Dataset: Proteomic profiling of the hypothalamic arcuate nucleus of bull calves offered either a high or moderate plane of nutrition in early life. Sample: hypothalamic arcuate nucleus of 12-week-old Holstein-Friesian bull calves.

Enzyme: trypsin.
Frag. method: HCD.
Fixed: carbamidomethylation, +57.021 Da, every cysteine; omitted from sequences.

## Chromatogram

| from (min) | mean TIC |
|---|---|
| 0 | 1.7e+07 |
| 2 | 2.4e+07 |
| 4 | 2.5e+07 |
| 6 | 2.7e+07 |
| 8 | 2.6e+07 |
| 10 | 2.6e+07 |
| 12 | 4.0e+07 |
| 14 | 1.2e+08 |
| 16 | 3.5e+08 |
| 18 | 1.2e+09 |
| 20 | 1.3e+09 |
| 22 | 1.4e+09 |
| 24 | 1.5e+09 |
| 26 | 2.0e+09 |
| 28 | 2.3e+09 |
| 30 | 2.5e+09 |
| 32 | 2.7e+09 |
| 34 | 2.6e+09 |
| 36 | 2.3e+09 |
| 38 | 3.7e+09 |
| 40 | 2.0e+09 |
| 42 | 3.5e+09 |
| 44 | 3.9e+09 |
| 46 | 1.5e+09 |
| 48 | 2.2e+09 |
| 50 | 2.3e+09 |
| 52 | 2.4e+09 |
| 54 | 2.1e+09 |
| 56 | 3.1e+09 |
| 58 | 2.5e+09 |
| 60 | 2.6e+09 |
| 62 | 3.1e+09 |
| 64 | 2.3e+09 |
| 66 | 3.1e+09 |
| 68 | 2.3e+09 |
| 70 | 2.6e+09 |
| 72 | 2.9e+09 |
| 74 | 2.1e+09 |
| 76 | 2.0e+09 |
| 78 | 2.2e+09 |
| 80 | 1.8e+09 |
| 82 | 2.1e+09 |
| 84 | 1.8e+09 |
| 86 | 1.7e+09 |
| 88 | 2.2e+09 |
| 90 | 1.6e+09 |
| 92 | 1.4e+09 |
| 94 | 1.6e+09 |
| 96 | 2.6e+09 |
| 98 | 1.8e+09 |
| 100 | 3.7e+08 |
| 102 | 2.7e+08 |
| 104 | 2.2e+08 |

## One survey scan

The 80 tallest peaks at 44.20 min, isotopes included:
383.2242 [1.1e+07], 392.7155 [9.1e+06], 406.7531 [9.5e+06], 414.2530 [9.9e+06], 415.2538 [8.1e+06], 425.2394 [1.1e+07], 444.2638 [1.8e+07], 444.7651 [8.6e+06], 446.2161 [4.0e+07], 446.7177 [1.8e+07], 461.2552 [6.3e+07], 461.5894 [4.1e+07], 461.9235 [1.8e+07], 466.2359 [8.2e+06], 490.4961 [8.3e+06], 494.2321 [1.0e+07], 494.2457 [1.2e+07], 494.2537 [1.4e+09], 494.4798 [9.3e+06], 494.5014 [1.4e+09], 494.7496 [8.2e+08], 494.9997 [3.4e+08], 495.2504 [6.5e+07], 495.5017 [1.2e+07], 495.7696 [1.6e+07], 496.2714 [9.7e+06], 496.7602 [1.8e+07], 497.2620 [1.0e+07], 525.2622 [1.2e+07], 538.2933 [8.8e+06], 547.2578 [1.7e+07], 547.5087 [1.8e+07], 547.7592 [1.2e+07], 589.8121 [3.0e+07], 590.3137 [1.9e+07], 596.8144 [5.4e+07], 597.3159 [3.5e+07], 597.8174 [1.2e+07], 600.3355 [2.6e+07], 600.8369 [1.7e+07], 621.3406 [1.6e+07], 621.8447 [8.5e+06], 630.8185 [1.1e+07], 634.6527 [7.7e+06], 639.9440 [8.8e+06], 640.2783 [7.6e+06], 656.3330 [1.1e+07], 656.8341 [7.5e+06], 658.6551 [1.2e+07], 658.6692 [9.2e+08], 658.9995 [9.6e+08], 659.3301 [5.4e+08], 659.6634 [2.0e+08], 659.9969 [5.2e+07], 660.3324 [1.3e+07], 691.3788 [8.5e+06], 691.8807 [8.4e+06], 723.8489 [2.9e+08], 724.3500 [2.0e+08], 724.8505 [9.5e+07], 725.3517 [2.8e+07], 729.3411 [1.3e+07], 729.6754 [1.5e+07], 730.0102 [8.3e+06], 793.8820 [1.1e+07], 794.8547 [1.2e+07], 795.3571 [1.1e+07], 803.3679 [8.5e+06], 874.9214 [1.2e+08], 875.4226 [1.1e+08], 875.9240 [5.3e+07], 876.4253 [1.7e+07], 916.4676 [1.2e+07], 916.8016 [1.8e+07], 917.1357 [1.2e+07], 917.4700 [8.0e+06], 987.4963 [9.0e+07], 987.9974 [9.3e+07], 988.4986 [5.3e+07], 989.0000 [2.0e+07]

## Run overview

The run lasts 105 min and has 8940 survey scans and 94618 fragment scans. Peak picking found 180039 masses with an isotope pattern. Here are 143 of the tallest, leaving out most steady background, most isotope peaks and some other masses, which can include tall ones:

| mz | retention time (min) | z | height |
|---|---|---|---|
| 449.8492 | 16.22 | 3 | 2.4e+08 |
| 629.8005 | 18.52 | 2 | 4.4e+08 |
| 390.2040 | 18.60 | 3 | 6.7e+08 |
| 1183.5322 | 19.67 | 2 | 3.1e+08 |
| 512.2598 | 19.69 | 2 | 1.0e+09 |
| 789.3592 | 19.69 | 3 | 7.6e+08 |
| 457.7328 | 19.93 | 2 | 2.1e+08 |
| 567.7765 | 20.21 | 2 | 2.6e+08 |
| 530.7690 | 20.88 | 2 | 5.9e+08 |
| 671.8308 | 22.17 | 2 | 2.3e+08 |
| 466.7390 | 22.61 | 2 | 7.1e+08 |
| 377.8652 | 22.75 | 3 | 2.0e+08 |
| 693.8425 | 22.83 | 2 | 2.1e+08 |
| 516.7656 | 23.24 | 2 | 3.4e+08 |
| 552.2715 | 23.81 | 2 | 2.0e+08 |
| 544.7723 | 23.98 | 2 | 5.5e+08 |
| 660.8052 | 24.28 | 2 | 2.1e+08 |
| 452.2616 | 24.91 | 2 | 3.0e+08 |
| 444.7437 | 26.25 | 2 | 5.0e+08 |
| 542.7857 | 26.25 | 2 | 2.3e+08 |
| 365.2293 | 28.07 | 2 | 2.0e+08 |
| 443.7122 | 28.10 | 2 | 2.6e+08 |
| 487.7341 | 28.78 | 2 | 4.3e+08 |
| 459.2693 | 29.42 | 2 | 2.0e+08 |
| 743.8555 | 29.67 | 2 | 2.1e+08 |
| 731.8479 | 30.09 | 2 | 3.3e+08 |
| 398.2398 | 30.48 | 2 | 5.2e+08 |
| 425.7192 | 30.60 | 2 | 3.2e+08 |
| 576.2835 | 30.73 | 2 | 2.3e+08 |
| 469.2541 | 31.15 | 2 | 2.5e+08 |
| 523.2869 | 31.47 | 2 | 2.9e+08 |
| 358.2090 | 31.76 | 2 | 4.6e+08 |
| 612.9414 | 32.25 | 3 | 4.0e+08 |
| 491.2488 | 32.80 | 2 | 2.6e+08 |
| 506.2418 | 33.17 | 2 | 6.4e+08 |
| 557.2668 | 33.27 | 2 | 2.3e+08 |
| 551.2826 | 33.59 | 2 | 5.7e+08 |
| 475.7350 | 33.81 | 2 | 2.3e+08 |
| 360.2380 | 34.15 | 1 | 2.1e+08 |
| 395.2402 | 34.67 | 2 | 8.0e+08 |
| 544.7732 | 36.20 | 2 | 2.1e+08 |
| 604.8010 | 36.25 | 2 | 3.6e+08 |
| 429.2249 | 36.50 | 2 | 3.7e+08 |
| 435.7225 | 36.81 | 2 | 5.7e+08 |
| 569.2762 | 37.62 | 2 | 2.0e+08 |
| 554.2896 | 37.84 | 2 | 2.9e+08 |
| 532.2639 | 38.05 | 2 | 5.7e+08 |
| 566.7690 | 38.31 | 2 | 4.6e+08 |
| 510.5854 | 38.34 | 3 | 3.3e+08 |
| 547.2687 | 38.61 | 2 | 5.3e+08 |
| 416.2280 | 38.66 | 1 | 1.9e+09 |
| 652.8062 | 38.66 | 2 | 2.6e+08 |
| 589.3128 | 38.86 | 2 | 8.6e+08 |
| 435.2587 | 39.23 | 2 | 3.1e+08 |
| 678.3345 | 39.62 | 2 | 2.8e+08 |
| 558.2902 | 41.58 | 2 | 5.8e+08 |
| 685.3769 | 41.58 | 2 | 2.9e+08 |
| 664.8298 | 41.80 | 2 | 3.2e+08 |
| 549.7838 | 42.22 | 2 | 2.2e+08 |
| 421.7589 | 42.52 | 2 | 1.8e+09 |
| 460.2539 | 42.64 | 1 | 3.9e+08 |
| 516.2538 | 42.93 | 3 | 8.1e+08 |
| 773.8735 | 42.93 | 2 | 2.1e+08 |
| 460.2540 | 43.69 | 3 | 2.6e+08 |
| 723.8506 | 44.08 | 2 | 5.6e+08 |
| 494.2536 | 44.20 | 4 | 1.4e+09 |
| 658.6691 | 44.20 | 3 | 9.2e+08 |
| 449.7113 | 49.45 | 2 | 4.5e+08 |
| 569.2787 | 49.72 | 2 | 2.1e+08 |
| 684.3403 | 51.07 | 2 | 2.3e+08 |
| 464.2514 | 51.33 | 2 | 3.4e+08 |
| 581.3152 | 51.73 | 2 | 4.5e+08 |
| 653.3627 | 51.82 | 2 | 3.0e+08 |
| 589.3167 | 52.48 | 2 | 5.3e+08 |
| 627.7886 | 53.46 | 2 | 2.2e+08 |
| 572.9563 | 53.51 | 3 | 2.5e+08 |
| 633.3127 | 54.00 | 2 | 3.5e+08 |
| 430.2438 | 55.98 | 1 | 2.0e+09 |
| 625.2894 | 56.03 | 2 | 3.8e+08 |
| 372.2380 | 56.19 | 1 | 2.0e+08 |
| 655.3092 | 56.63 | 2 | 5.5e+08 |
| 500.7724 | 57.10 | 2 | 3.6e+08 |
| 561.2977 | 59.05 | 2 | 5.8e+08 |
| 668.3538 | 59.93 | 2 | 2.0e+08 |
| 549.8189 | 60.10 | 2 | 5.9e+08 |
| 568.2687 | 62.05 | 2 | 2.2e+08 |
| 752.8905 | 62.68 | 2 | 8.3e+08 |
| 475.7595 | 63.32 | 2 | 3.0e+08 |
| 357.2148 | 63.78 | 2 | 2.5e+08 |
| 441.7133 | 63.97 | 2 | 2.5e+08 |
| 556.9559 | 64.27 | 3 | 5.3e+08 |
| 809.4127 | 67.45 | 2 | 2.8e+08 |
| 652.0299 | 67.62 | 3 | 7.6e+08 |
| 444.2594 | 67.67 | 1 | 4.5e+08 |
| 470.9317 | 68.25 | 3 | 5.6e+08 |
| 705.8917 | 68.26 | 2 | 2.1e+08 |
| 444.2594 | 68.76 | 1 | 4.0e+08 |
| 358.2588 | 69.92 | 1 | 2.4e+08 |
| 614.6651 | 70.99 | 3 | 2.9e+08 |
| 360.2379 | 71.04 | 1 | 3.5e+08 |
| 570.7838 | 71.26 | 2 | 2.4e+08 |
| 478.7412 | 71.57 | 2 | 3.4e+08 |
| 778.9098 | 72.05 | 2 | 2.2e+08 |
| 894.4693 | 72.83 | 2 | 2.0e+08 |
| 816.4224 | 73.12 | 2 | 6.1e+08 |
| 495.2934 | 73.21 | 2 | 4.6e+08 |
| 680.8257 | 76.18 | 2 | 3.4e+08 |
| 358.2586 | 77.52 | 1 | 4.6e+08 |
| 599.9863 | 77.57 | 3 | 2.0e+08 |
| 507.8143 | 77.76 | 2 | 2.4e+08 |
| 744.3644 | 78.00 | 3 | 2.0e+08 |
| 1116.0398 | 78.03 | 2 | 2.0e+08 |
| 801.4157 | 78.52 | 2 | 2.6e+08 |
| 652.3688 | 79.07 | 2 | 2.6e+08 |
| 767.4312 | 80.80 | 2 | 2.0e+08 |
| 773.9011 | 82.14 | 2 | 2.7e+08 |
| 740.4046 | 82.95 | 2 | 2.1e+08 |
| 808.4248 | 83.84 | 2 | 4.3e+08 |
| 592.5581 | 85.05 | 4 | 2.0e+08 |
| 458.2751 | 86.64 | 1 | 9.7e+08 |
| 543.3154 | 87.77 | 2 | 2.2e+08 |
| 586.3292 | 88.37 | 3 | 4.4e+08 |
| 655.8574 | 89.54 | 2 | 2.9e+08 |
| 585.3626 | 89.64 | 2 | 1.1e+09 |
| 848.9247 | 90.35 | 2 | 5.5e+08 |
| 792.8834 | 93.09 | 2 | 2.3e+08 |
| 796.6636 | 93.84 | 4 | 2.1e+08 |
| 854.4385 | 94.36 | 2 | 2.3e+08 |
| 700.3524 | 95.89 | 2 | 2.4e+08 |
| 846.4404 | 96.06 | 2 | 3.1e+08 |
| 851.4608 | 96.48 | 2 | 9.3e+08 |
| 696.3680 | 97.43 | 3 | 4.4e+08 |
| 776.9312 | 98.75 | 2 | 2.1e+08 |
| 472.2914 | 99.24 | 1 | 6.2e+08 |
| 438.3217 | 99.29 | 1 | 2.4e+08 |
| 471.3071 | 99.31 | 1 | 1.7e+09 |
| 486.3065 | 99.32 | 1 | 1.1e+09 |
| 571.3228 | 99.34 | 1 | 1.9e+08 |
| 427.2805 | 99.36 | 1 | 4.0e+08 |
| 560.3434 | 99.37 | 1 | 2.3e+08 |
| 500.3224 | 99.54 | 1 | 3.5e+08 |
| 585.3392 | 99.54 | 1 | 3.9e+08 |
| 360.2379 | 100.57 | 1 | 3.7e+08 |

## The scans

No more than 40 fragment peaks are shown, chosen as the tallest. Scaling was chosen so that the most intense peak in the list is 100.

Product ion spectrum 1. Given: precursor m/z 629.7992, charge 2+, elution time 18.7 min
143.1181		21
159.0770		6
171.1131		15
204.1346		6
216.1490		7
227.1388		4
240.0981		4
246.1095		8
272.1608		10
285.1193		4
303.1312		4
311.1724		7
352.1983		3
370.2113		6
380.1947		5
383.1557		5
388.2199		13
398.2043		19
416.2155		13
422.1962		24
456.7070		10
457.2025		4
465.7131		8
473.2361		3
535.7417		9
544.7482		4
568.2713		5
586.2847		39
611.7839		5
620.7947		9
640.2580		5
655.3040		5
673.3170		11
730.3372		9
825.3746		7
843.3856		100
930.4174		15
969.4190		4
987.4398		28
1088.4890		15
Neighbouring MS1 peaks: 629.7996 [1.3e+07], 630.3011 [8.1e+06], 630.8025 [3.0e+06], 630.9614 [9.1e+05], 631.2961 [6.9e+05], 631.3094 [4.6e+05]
Top hit: GLTGSP[Oxidation]GSP[Oxidation]GPDGK, 75%
Assigned peaks:
204.1346  y2+
473.2361  y5+
730.3372  y8+
422.1962  y9++
930.4174  y10+
465.7131  y10++
987.4398  y11+
1088.4890  y12+
544.7482  y12++
171.1131  b2+
272.1608  b3+
416.2155  b5+
586.2847  b7+
673.3170  b8+
843.3856  b10+
456.7070  y10-H2O++
457.2025  y10-NH3++
535.7417  y12-H2O++
311.1724  b4-H2O+
398.2043  b5-H2O+
568.2713  b7-H2O+
655.3040  b8-H2O+
825.3746  b10-H2O+
143.1181  a2+
388.2199  a5+
620.7947  precursor-H2O++
159.0770  int(TG)
246.1095  int(TGS)
383.1557  int(P[Oxidation]GPD)

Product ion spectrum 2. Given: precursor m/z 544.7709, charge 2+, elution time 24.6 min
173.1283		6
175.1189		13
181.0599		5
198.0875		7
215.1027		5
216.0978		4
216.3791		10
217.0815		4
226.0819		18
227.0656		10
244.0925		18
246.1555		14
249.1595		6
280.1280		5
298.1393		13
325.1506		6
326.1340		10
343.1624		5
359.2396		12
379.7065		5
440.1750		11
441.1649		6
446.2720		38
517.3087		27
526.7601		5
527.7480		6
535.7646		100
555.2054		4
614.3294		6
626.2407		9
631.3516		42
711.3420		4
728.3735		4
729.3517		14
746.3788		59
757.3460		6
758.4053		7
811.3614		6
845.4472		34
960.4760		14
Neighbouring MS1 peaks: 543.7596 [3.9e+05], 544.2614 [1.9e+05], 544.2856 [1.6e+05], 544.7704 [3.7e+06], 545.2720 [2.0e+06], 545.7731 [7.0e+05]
Top hit: QDVDNASLAR, 99%
Assigned peaks:
175.1189  y1+
246.1555  y2+
359.2396  y3+
446.2720  y4+
517.3087  y5+
631.3516  y6+
746.3788  y7+
845.4472  y8+
960.4760  y9+
244.0925  b2+
343.1624  b3+
614.3294  y6-NH3+
728.3735  y7-H2O+
729.3517  y7-NH3+
226.0819  b2-H2O+
227.0656  b2-NH3+
325.1506  b3-H2O+
326.1340  b3-NH3+
440.1750  b4-H2O+
441.1649  b4-NH3+
555.2054  b5-NH3+
626.2407  b6-NH3+
216.0978  a2+
535.7646  precursor-H2O++
215.1027  int(DV)

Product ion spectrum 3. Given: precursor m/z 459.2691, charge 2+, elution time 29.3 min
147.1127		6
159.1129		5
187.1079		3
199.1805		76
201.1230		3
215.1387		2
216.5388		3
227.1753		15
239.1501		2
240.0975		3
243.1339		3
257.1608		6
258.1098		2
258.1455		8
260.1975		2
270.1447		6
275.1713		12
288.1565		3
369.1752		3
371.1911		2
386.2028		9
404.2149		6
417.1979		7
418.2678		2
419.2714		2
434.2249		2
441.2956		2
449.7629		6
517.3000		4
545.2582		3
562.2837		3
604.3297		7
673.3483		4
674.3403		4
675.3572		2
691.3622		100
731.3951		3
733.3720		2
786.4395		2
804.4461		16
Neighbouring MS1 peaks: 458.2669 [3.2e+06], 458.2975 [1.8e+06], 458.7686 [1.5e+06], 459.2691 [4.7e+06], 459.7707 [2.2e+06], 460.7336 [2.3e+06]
Top hit: IISSIEQK, 99%
Assigned peaks:
147.1127  y1+
275.1713  y2+
404.2149  y3+
517.3000  y4+
604.3297  y5+
691.3622  y6+
804.4461  y7+
227.1753  b2+
257.1608  y2-H2O+
258.1455  y2-NH3+
386.2028  y3-H2O+
673.3483  y6-H2O+
674.3403  y6-NH3+
786.4395  y7-H2O+
199.1805  a2+
201.1230  int(IS)
215.1387  int(IE-CO)
240.0975  int(EQ-H2O)
243.1339  int(IE)
258.1098  int(EQ)
270.1447  int(ISS-H2O)
288.1565  int(ISS)
371.1911  int(IEQ)
417.1979  int(SSIE)

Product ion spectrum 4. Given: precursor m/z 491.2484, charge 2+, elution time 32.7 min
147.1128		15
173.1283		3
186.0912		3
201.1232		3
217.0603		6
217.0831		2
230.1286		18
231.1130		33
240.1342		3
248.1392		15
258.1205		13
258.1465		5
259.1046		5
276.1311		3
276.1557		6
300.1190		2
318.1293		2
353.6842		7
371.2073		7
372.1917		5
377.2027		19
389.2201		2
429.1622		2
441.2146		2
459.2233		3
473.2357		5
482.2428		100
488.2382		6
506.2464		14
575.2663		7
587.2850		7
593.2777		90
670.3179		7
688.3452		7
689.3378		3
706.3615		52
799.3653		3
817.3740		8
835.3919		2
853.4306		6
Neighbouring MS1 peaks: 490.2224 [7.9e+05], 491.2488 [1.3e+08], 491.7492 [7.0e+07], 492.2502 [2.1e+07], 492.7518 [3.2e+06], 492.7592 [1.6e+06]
Top hit: QFLSETEK, 99%
Assigned peaks:
147.1128  y1+
276.1557  y2+
377.2027  y3+
506.2464  y4+
593.2777  y5+
706.3615  y6+
353.6842  y6++
853.4306  y7+
276.1311  b2+
389.2201  b3+
258.1465  y2-H2O+
488.2382  y4-H2O+
575.2663  y5-H2O+
688.3452  y6-H2O+
689.3378  y6-NH3+
258.1205  b2-H2O+
259.1046  b2-NH3+
371.2073  b3-H2O+
372.1917  b3-NH3+
459.2233  b4-NH3+
587.2850  b5-H2O+
817.3740  b7-H2O+
248.1392  a2+
482.2428  precursor-H2O++
173.1283  int(LS-CO)
201.1232  int(LS)
217.0831  int(SE)
300.1190  int(SET-H2O)
318.1293  int(SET)

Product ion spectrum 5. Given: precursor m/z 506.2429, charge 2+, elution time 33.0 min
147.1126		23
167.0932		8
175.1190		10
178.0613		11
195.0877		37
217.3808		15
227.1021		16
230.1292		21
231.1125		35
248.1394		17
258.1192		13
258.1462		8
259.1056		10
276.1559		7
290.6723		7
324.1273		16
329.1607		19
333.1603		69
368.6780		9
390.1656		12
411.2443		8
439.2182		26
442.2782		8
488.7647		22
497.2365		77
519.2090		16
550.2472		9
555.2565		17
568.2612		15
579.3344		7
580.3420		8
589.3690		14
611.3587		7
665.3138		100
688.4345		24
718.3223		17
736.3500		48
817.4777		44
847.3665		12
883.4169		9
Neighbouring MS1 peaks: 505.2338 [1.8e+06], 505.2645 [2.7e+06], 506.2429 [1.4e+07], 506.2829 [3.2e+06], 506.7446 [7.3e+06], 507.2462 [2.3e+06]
Top hit: QFAPEYEK, 99%
Assigned peaks:
147.1126  y1+
276.1559  y2+
439.2182  y3+
568.2612  y4+
665.3138  y5+
333.1603  y5++
736.3500  y6+
368.6780  y6++
883.4169  y7+
258.1462  y2-H2O+
550.2472  y4-H2O+
259.1056  b2-NH3+
329.1607  b3-H2O+
555.2565  b5-H2O+
718.3223  b6-H2O+
847.3665  b7-H2O+
248.1394  a2+
497.2365  precursor-H2O++
227.1021  int(PE)
390.1656  int(PEY)
519.2090  int(PEYE)

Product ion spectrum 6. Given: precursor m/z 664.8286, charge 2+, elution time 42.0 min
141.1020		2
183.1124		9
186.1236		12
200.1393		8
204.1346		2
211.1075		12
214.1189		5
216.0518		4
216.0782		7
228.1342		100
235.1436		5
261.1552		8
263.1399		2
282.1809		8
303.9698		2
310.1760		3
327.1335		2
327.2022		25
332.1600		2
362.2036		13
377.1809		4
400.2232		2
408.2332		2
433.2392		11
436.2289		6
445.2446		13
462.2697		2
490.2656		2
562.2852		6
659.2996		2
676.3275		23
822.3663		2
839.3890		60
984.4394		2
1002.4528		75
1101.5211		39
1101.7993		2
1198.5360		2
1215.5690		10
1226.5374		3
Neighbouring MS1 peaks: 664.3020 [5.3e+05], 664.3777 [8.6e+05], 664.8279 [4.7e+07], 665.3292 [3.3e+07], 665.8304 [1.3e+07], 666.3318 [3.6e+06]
Top hit: INVYYNEATGGK, 99%
Assigned peaks:
204.1346  y2+
261.1552  y3+
362.2036  y4+
433.2392  y5+
562.2852  y6+
676.3275  y7+
839.3890  y8+
1002.4528  y9+
1101.5211  y10+
1215.5690  y11+
228.1342  b2+
327.2022  b3+
490.2656  b4+
186.1236  y2-H2O+
659.2996  y7-NH3+
822.3663  y8-NH3+
984.4394  y9-H2O+
1198.5360  y11-NH3+
211.1075  b2-NH3+
310.1760  b3-NH3+
200.1393  a2+
462.2697  a4+
214.1189  int(NV)
235.1436  int(VY-CO)
263.1399  int(VY)
327.1335  int(YY)
377.1809  int(NVY)

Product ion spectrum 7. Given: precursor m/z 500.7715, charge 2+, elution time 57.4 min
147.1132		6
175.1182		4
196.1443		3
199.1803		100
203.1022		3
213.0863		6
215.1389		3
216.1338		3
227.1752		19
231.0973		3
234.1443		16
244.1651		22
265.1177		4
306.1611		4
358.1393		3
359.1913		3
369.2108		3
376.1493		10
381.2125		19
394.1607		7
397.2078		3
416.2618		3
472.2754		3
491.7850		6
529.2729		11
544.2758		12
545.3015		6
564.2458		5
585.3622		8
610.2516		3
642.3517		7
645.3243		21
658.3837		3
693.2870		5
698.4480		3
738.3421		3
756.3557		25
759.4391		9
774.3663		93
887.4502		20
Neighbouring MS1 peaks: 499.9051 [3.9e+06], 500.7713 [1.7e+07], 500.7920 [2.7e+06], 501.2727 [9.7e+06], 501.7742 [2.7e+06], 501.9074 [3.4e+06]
Top hit: LIETYFSK, 99%
Assigned peaks:
147.1132  y1+
234.1443  y2+
381.2125  y3+
544.2758  y4+
645.3243  y5+
774.3663  y6+
887.4502  y7+
227.1752  b2+
216.1338  y2-H2O+
756.3557  y6-H2O+
199.1803  a2+
203.1022  int(ET-CO)
213.0863  int(ET-H2O)
231.0973  int(ET)
265.1177  int(TY)
376.1493  int(ETY-H2O)
394.1607  int(ETY)
Probably co-isolated: SRLGDLYEEEMR, charge 3, m/z 499.90; its peaks: y1+ 175.1182, y2+ 306.1611, b5+ 529.2729, y4+ 564.2458, b6+ 642.3517, y5+ 693.2870

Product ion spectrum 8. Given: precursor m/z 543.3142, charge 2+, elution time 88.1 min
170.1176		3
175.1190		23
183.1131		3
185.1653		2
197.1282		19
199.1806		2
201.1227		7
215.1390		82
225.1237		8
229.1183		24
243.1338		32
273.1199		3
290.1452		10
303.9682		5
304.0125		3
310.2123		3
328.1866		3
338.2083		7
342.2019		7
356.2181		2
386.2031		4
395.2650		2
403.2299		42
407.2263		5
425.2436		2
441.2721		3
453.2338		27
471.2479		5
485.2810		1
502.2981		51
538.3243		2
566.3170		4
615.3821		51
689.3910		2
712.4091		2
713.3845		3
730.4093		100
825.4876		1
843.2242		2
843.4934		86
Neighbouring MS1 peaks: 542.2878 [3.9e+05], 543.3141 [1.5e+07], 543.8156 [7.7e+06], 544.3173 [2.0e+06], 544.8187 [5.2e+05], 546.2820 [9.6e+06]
Top hit: EIIDLVLDR, 50%; alternatively ELIDLVLDR, 50%
Leucine and isoleucine cannot be told apart here.
Assigned peaks (top candidate):
175.1190  y1+
290.1452  y2+
403.2299  y3+
502.2981  y4+
615.3821  y5+
730.4093  y6+
843.4934  y7+
243.1338  b2+
356.2181  b3+
471.2479  b4+
273.1199  y2-NH3+
386.2031  y3-NH3+
713.3845  y6-NH3+
825.4876  y7-H2O+
225.1237  b2-H2O+
338.2083  b3-H2O+
453.2338  b4-H2O+
566.3170  b5-H2O+
215.1390  a2+
201.1227  int(ID-CO)
229.1183  int(ID)
328.1866  int(DLV)
342.2019  int(IID)
441.2721  int(IDLV)

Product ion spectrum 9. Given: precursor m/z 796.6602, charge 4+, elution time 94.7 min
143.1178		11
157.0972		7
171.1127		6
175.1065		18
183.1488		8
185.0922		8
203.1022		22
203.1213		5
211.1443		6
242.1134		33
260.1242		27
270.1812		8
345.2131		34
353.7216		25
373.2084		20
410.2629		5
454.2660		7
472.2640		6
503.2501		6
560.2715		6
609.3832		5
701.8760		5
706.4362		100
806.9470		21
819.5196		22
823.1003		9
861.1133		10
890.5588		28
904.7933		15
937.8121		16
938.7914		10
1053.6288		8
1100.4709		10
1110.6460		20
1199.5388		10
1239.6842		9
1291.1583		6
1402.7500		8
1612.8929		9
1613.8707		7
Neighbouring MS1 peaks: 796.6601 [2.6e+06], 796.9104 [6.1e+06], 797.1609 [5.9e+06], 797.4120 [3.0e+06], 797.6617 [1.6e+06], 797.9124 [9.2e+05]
Top hit: TTGIVMDSGDGVTHTVPIYEGYALPHAILR, 90%
Assigned peaks:
609.3832  y5+
706.4362  y6+
353.7216  y6++
819.5196  y7+
410.2629  y7++
890.5588  y8+
1053.6288  y9+
1110.6460  y10+
1239.6842  y11+
1402.7500  y12+
701.8760  y12++
1612.8929  y14+
806.9470  y14++
1291.1583  y24++
861.1133  y24+++
904.7933  y25+++
937.8121  y26+++
203.1022  b2+
260.1242  b3+
373.2084  b4+
185.0922  b2-H2O+
242.1134  b3-H2O+
454.2660  b5-H2O+
175.1065  a2+
345.2131  a4+
143.1178  int(GI-CO)
157.0972  int(GV)
171.1127  int(GI)
183.1488  int(PI-CO)
211.1443  int(PI)
270.1812  int(GIV)
503.2501  int(PIYE)
560.2715  int(PIYEG)

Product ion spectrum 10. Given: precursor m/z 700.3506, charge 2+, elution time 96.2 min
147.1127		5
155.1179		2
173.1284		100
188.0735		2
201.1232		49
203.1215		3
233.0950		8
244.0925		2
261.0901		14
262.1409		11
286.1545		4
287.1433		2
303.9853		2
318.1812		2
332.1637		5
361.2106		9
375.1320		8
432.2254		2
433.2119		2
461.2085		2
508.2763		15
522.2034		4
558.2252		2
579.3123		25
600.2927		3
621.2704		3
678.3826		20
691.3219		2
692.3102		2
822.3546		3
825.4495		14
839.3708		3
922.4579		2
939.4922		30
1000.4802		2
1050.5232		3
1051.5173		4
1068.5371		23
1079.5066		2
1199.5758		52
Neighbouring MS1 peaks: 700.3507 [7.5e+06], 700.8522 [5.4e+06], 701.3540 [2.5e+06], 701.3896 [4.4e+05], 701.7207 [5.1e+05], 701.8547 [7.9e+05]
Top hit: TVMENFVAFVDK, 99%
Assigned peaks:
147.1127  y1+
262.1409  y2+
361.2106  y3+
508.2763  y4+
579.3123  y5+
678.3826  y6+
825.4495  y7+
939.4922  y8+
1068.5371  y9+
1199.5758  y10+
600.2927  y10++
201.1232  b2+
332.1637  b3+
461.2085  b4+
922.4579  y8-NH3+
1050.5232  y9-H2O+
1051.5173  y9-NH3+
558.2252  b5-NH3+
173.1284  a2+
433.2119  a4+
233.0950  int(ME-CO)
244.0925  int(EN)
261.0901  int(ME)
318.1812  int(FVA)
375.1320  int(MEN)
432.2254  int(NFVA)
522.2034  int(MENF)

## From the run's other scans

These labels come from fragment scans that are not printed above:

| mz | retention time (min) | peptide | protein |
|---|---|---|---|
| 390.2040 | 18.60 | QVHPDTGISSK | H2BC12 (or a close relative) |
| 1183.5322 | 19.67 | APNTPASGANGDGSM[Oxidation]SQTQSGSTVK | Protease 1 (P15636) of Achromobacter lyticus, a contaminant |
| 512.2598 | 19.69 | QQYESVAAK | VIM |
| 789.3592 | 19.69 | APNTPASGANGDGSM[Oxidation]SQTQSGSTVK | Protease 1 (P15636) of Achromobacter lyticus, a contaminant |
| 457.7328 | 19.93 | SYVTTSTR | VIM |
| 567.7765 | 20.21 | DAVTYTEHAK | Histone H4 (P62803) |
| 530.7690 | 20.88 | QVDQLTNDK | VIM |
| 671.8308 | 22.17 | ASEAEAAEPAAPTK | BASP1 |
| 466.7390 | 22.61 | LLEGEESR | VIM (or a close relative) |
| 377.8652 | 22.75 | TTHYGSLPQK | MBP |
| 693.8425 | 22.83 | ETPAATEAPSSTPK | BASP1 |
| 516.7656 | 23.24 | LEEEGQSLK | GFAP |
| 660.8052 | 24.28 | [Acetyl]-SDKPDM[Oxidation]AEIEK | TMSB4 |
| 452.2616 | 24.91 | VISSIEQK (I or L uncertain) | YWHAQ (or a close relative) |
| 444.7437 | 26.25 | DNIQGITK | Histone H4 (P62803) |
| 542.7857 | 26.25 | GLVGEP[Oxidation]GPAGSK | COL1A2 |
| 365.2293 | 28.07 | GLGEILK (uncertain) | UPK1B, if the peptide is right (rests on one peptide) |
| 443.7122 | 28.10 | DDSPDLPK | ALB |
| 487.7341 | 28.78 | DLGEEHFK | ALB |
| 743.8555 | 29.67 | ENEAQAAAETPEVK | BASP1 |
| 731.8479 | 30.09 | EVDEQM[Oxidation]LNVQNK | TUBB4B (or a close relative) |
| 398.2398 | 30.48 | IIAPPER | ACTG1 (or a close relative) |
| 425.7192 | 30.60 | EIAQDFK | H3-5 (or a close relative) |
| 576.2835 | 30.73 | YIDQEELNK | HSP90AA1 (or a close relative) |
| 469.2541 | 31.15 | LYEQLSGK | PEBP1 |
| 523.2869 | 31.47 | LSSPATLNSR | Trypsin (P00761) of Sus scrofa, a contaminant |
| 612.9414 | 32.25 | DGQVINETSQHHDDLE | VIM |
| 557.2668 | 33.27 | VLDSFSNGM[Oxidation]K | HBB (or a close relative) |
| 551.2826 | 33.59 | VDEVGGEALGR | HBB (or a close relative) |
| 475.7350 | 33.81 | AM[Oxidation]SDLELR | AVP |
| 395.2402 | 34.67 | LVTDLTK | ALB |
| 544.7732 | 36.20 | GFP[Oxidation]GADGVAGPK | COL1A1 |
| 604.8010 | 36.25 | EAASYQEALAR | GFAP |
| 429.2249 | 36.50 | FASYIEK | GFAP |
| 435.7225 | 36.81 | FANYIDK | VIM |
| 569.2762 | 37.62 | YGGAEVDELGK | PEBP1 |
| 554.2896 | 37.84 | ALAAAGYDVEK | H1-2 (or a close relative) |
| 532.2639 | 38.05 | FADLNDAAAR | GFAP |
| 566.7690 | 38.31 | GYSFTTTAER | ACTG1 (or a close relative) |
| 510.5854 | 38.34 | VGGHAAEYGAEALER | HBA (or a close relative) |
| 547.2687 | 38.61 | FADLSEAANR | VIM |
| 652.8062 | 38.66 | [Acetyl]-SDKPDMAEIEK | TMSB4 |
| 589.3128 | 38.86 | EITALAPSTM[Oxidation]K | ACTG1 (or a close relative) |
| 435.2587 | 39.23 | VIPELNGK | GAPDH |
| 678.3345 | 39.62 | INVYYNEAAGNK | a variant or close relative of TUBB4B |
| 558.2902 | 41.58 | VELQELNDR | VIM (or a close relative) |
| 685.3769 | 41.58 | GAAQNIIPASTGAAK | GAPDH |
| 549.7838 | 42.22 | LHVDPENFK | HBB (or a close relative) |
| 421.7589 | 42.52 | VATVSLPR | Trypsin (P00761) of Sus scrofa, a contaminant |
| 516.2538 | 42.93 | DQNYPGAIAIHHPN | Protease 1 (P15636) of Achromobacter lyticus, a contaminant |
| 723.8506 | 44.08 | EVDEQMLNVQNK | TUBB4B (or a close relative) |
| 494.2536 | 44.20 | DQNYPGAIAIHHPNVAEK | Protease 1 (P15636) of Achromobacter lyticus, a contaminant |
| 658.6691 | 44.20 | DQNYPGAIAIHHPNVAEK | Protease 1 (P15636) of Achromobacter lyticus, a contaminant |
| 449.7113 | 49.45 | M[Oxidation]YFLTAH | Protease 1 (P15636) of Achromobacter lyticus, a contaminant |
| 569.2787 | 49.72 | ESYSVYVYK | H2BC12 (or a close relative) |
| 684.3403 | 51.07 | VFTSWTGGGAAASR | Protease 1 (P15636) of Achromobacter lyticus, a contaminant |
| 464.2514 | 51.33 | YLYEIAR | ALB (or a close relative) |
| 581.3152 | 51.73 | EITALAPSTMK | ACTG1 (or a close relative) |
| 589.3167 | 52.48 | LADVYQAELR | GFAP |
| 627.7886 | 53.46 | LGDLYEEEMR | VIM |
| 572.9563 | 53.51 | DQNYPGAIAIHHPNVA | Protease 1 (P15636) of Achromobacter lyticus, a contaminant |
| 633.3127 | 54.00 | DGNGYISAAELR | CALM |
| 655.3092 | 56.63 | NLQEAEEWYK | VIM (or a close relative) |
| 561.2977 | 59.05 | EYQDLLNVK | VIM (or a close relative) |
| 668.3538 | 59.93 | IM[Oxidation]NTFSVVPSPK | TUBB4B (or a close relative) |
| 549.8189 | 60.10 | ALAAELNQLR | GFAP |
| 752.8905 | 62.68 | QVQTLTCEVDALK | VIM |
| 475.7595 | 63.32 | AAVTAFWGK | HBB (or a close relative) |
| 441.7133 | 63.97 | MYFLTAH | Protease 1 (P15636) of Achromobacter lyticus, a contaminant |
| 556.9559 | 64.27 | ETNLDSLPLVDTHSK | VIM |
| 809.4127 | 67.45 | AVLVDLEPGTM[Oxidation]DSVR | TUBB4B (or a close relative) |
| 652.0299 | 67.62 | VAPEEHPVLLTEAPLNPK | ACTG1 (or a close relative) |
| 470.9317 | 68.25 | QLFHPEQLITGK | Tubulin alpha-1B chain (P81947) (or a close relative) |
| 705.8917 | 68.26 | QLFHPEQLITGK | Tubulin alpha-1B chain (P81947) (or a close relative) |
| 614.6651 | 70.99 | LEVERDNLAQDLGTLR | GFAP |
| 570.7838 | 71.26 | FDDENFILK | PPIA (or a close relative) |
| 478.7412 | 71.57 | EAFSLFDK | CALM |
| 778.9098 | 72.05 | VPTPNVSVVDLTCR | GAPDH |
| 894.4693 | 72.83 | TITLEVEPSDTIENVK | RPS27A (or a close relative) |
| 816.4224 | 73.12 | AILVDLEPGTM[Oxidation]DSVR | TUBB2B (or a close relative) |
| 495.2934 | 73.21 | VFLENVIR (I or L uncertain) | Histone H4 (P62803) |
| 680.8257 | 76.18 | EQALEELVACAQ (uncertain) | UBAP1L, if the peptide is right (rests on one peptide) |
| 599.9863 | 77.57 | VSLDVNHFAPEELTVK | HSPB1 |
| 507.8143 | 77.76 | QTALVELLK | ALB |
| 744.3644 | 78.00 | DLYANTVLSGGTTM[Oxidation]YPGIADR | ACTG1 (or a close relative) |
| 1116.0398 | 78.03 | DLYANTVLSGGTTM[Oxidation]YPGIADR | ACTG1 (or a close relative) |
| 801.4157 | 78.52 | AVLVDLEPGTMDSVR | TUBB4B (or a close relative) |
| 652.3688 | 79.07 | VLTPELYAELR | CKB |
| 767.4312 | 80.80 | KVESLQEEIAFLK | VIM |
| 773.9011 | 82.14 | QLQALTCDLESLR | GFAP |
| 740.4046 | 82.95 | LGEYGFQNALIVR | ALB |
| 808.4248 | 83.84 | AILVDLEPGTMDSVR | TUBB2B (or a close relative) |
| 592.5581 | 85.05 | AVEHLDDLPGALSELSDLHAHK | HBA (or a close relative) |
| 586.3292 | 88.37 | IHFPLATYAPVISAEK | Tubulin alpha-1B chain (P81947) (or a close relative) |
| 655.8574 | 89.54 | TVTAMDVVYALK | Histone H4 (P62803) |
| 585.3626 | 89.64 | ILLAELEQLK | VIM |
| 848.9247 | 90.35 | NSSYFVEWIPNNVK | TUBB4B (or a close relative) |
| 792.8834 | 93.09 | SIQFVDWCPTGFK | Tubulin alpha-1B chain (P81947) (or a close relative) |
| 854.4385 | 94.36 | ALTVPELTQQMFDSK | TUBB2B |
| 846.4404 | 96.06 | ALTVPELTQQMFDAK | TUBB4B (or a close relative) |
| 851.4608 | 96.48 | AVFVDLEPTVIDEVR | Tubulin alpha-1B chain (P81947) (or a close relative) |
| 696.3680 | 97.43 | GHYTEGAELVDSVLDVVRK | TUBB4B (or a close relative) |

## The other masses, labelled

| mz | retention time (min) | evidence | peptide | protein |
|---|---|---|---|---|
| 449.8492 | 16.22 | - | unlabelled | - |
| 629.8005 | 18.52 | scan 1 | GLTGSP[Oxidation]GSP[Oxidation]GPDGK (uncertain) | COL1A1, if the peptide is right |
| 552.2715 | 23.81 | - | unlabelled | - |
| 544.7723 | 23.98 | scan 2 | QDVDNASLAR | VIM |
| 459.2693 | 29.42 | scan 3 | IISSIEQK | YWHAE |
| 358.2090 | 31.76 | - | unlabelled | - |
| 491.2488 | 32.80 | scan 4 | QFLSETEK | UCHL1 |
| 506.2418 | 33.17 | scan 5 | QFAPEYEK | PDIA4 |
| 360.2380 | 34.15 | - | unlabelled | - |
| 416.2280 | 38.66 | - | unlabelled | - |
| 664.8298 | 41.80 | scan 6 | INVYYNEATGGK | TUBB4B |
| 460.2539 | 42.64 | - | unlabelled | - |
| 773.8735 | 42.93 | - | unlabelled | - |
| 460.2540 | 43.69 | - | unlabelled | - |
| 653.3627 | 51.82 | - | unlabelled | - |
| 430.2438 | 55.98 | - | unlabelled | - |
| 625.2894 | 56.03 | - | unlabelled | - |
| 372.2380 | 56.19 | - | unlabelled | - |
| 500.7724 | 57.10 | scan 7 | LIETYFSK | PLP1 |
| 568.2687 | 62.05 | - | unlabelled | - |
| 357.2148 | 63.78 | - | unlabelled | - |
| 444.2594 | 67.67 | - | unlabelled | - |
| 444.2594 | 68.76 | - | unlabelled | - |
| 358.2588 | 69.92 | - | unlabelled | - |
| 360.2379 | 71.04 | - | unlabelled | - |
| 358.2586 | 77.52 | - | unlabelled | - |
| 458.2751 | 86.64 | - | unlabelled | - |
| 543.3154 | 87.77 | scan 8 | EIIDLVLDR (I or L uncertain) | Tubulin alpha-1B chain (P81947) (or a close relative) |
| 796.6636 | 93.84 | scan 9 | TTGIVMDSGDGVTHTVPIYEGYALPHAILR | ACTG1 (or a close relative) |
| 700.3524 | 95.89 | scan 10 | TVMENFVAFVDK | ALB |
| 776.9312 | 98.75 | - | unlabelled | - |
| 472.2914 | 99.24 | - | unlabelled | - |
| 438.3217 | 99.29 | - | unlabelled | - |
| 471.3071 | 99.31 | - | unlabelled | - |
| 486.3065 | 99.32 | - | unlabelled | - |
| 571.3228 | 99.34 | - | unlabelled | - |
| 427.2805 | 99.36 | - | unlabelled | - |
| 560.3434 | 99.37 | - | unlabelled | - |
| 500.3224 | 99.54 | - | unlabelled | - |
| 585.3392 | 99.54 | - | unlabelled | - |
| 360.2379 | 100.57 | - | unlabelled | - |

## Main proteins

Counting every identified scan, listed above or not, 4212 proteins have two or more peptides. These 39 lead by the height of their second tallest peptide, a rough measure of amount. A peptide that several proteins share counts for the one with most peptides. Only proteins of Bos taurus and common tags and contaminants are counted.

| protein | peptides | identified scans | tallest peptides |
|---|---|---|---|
| Vimentin (VIM, P48616) | 85 | 566 | 1.1e+09 1.0e+09 8.3e+08 |
| Tubulin alpha-1B chain (P81947) (or a close relative) | 53 | 379 | 9.7e+08 9.3e+08 8.2e+08 |
| Actin, cytoplasmic 2 (ACTG1, P63258) | 56 | 356 | 1.1e+09 8.6e+08 7.6e+08 |
| Protease 1 (P15636, Achromobacter lyticus), a common contaminant | 41 | 177 | 1.4e+09 8.1e+08 7.6e+08 |
| Histone H2B type 1-K (H2BC12, Q2M2T1) (or a close relative) | 14 | 60 | 1.0e+09 6.7e+08 2.1e+08 |
| Glial fibrillary acidic protein (GFAP, Q28115) | 65 | 356 | 5.9e+08 5.7e+08 5.3e+08 |
| Tubulin beta-4B chain (TUBB4B, Q3MHM5) | 43 | 316 | 5.6e+08 5.5e+08 4.4e+08 |
| Albumin (ALB, P02769) | 47 | 215 | 8.0e+08 4.9e+08 4.8e+08 |
| Histone H4 (P62803) | 18 | 79 | 5.0e+08 4.6e+08 2.9e+08 |
| Hemoglobin subunit beta (HBB, P02070) | 18 | 99 | 5.7e+08 4.0e+08 3.0e+08 |
| Calmodulin (CALM, P62157) | 15 | 43 | 3.5e+08 3.4e+08 1.4e+08 |
| Histone H3.3C (H3-5, A5PK61) (or a close relative) | 5 | 14 | 4.0e+08 3.2e+08 1.2e+07 |
| Glyceraldehyde-3-phosphate dehydrogenase (GAPDH, P10096) | 26 | 164 | 3.1e+08 2.9e+08 2.2e+08 |
| Trypsin (P00761, Sus scrofa), a common contaminant | 14 | 48 | 1.8e+09 2.9e+08 6.6e+07 |
| Histone H1.2 (H1-2, P02253) | 7 | 16 | 3.1e+08 2.9e+08 1.0e+08 |
| 14-3-3 protein epsilon (YWHAE, P62261) | 18 | 122 | 3.5e+08 2.6e+08 2.0e+08 |
| Phosphatidylethanolamine-binding protein 1 (PEBP1, P13696) | 14 | 42 | 2.9e+08 2.5e+08 2.0e+08 |
| Hemoglobin subunit alpha (HBA, P01966) | 22 | 97 | 3.3e+08 2.4e+08 2.0e+08 |
| Tubulin beta-2B chain (TUBB2B, Q6B856) | 12 | 139 | 6.1e+08 2.3e+08 2.0e+08 |
| Dihydropyrimidinase-related protein 2 (DPYSL2, O02675) | 32 | 210 | 3.0e+08 2.2e+08 1.6e+08 |
| Brain acid soluble protein 1 (BASP1, P80724) | 22 | 59 | 2.3e+08 2.2e+08 2.1e+08 |
| Collagen alpha-1(I) chain (COL1A1, P02453) | 34 | 78 | 4.4e+08 2.1e+08 1.8e+08 |
| Heat shock cognate 71 kDa protein (HSPA8, P19120) | 32 | 114 | 2.0e+08 2.0e+08 1.6e+08 |
| Ubiquitin-ribosomal protein eS31 fusion protein (RPS27A, P62992) | 7 | 46 | 2.2e+08 2.0e+08 4.5e+07 |
| Endoplasmic reticulum chaperone BiP (HSPA5, Q0VCX2) | 34 | 101 | 2.5e+08 1.9e+08 9.8e+07 |
| Creatine kinase B-type (CKB, Q5EA61) | 25 | 119 | 2.6e+08 1.8e+08 9.5e+07 |
| Collagen alpha-2(I) chain (COL1A2, P02465) | 33 | 59 | 2.3e+08 1.8e+08 1.4e+08 |
| Heat shock protein HSP 90-alpha (HSP90AA1, Q76LV2) | 42 | 169 | 2.3e+08 1.7e+08 1.7e+08 |
| Vasopressin-neurophysin 2-copeptin (AVP, P01180) | 14 | 30 | 2.3e+08 1.7e+08 1.3e+07 |
| Alpha-enolase (ENO1, Q9XSJ4) | 31 | 170 | 1.7e+08 1.6e+08 1.4e+08 |
| Sodium/potassium-transporting ATPase subunit alpha-1 (ATP1A1, Q08DA1) | 42 | 123 | 1.8e+08 1.6e+08 1.5e+08 |
| Triosephosphate isomerase (TPI1, Q5E956) | 22 | 69 | 1.7e+08 1.6e+08 1.6e+08 |
| Ketimine reductase mu-crystallin (CRYM, Q2KHX6) | 9 | 49 | 1.9e+08 1.6e+08 1.2e+08 |
| Peroxiredoxin-1 (PRDX1, Q5E947) | 14 | 34 | 1.8e+08 1.6e+08 1.2e+08 |
| 14-3-3 protein zeta/delta (YWHAZ, P63103) | 16 | 37 | 1.5e+08 1.5e+08 5.9e+07 |
| Elongation factor 1-alpha 1 (EEF1A1, P68103) | 23 | 117 | 2.5e+08 1.4e+08 8.6e+07 |
| ATP synthase F(1) complex catalytic subunit beta, mitochondrial (ATP5F1B, P00829) | 30 | 108 | 1.9e+08 1.4e+08 1.0e+08 |
| Guanine nucleotide-binding protein G(I)/G(S)/G(T) subunit beta-2 (GNB2, P11017) | 18 | 46 | 2.9e+08 1.4e+08 5.1e+07 |
| ATP synthase F(1) complex subunit alpha, mitochondrial (ATP5F1A, P19483) | 31 | 101 | 1.4e+08 1.3e+08 1.3e+08 |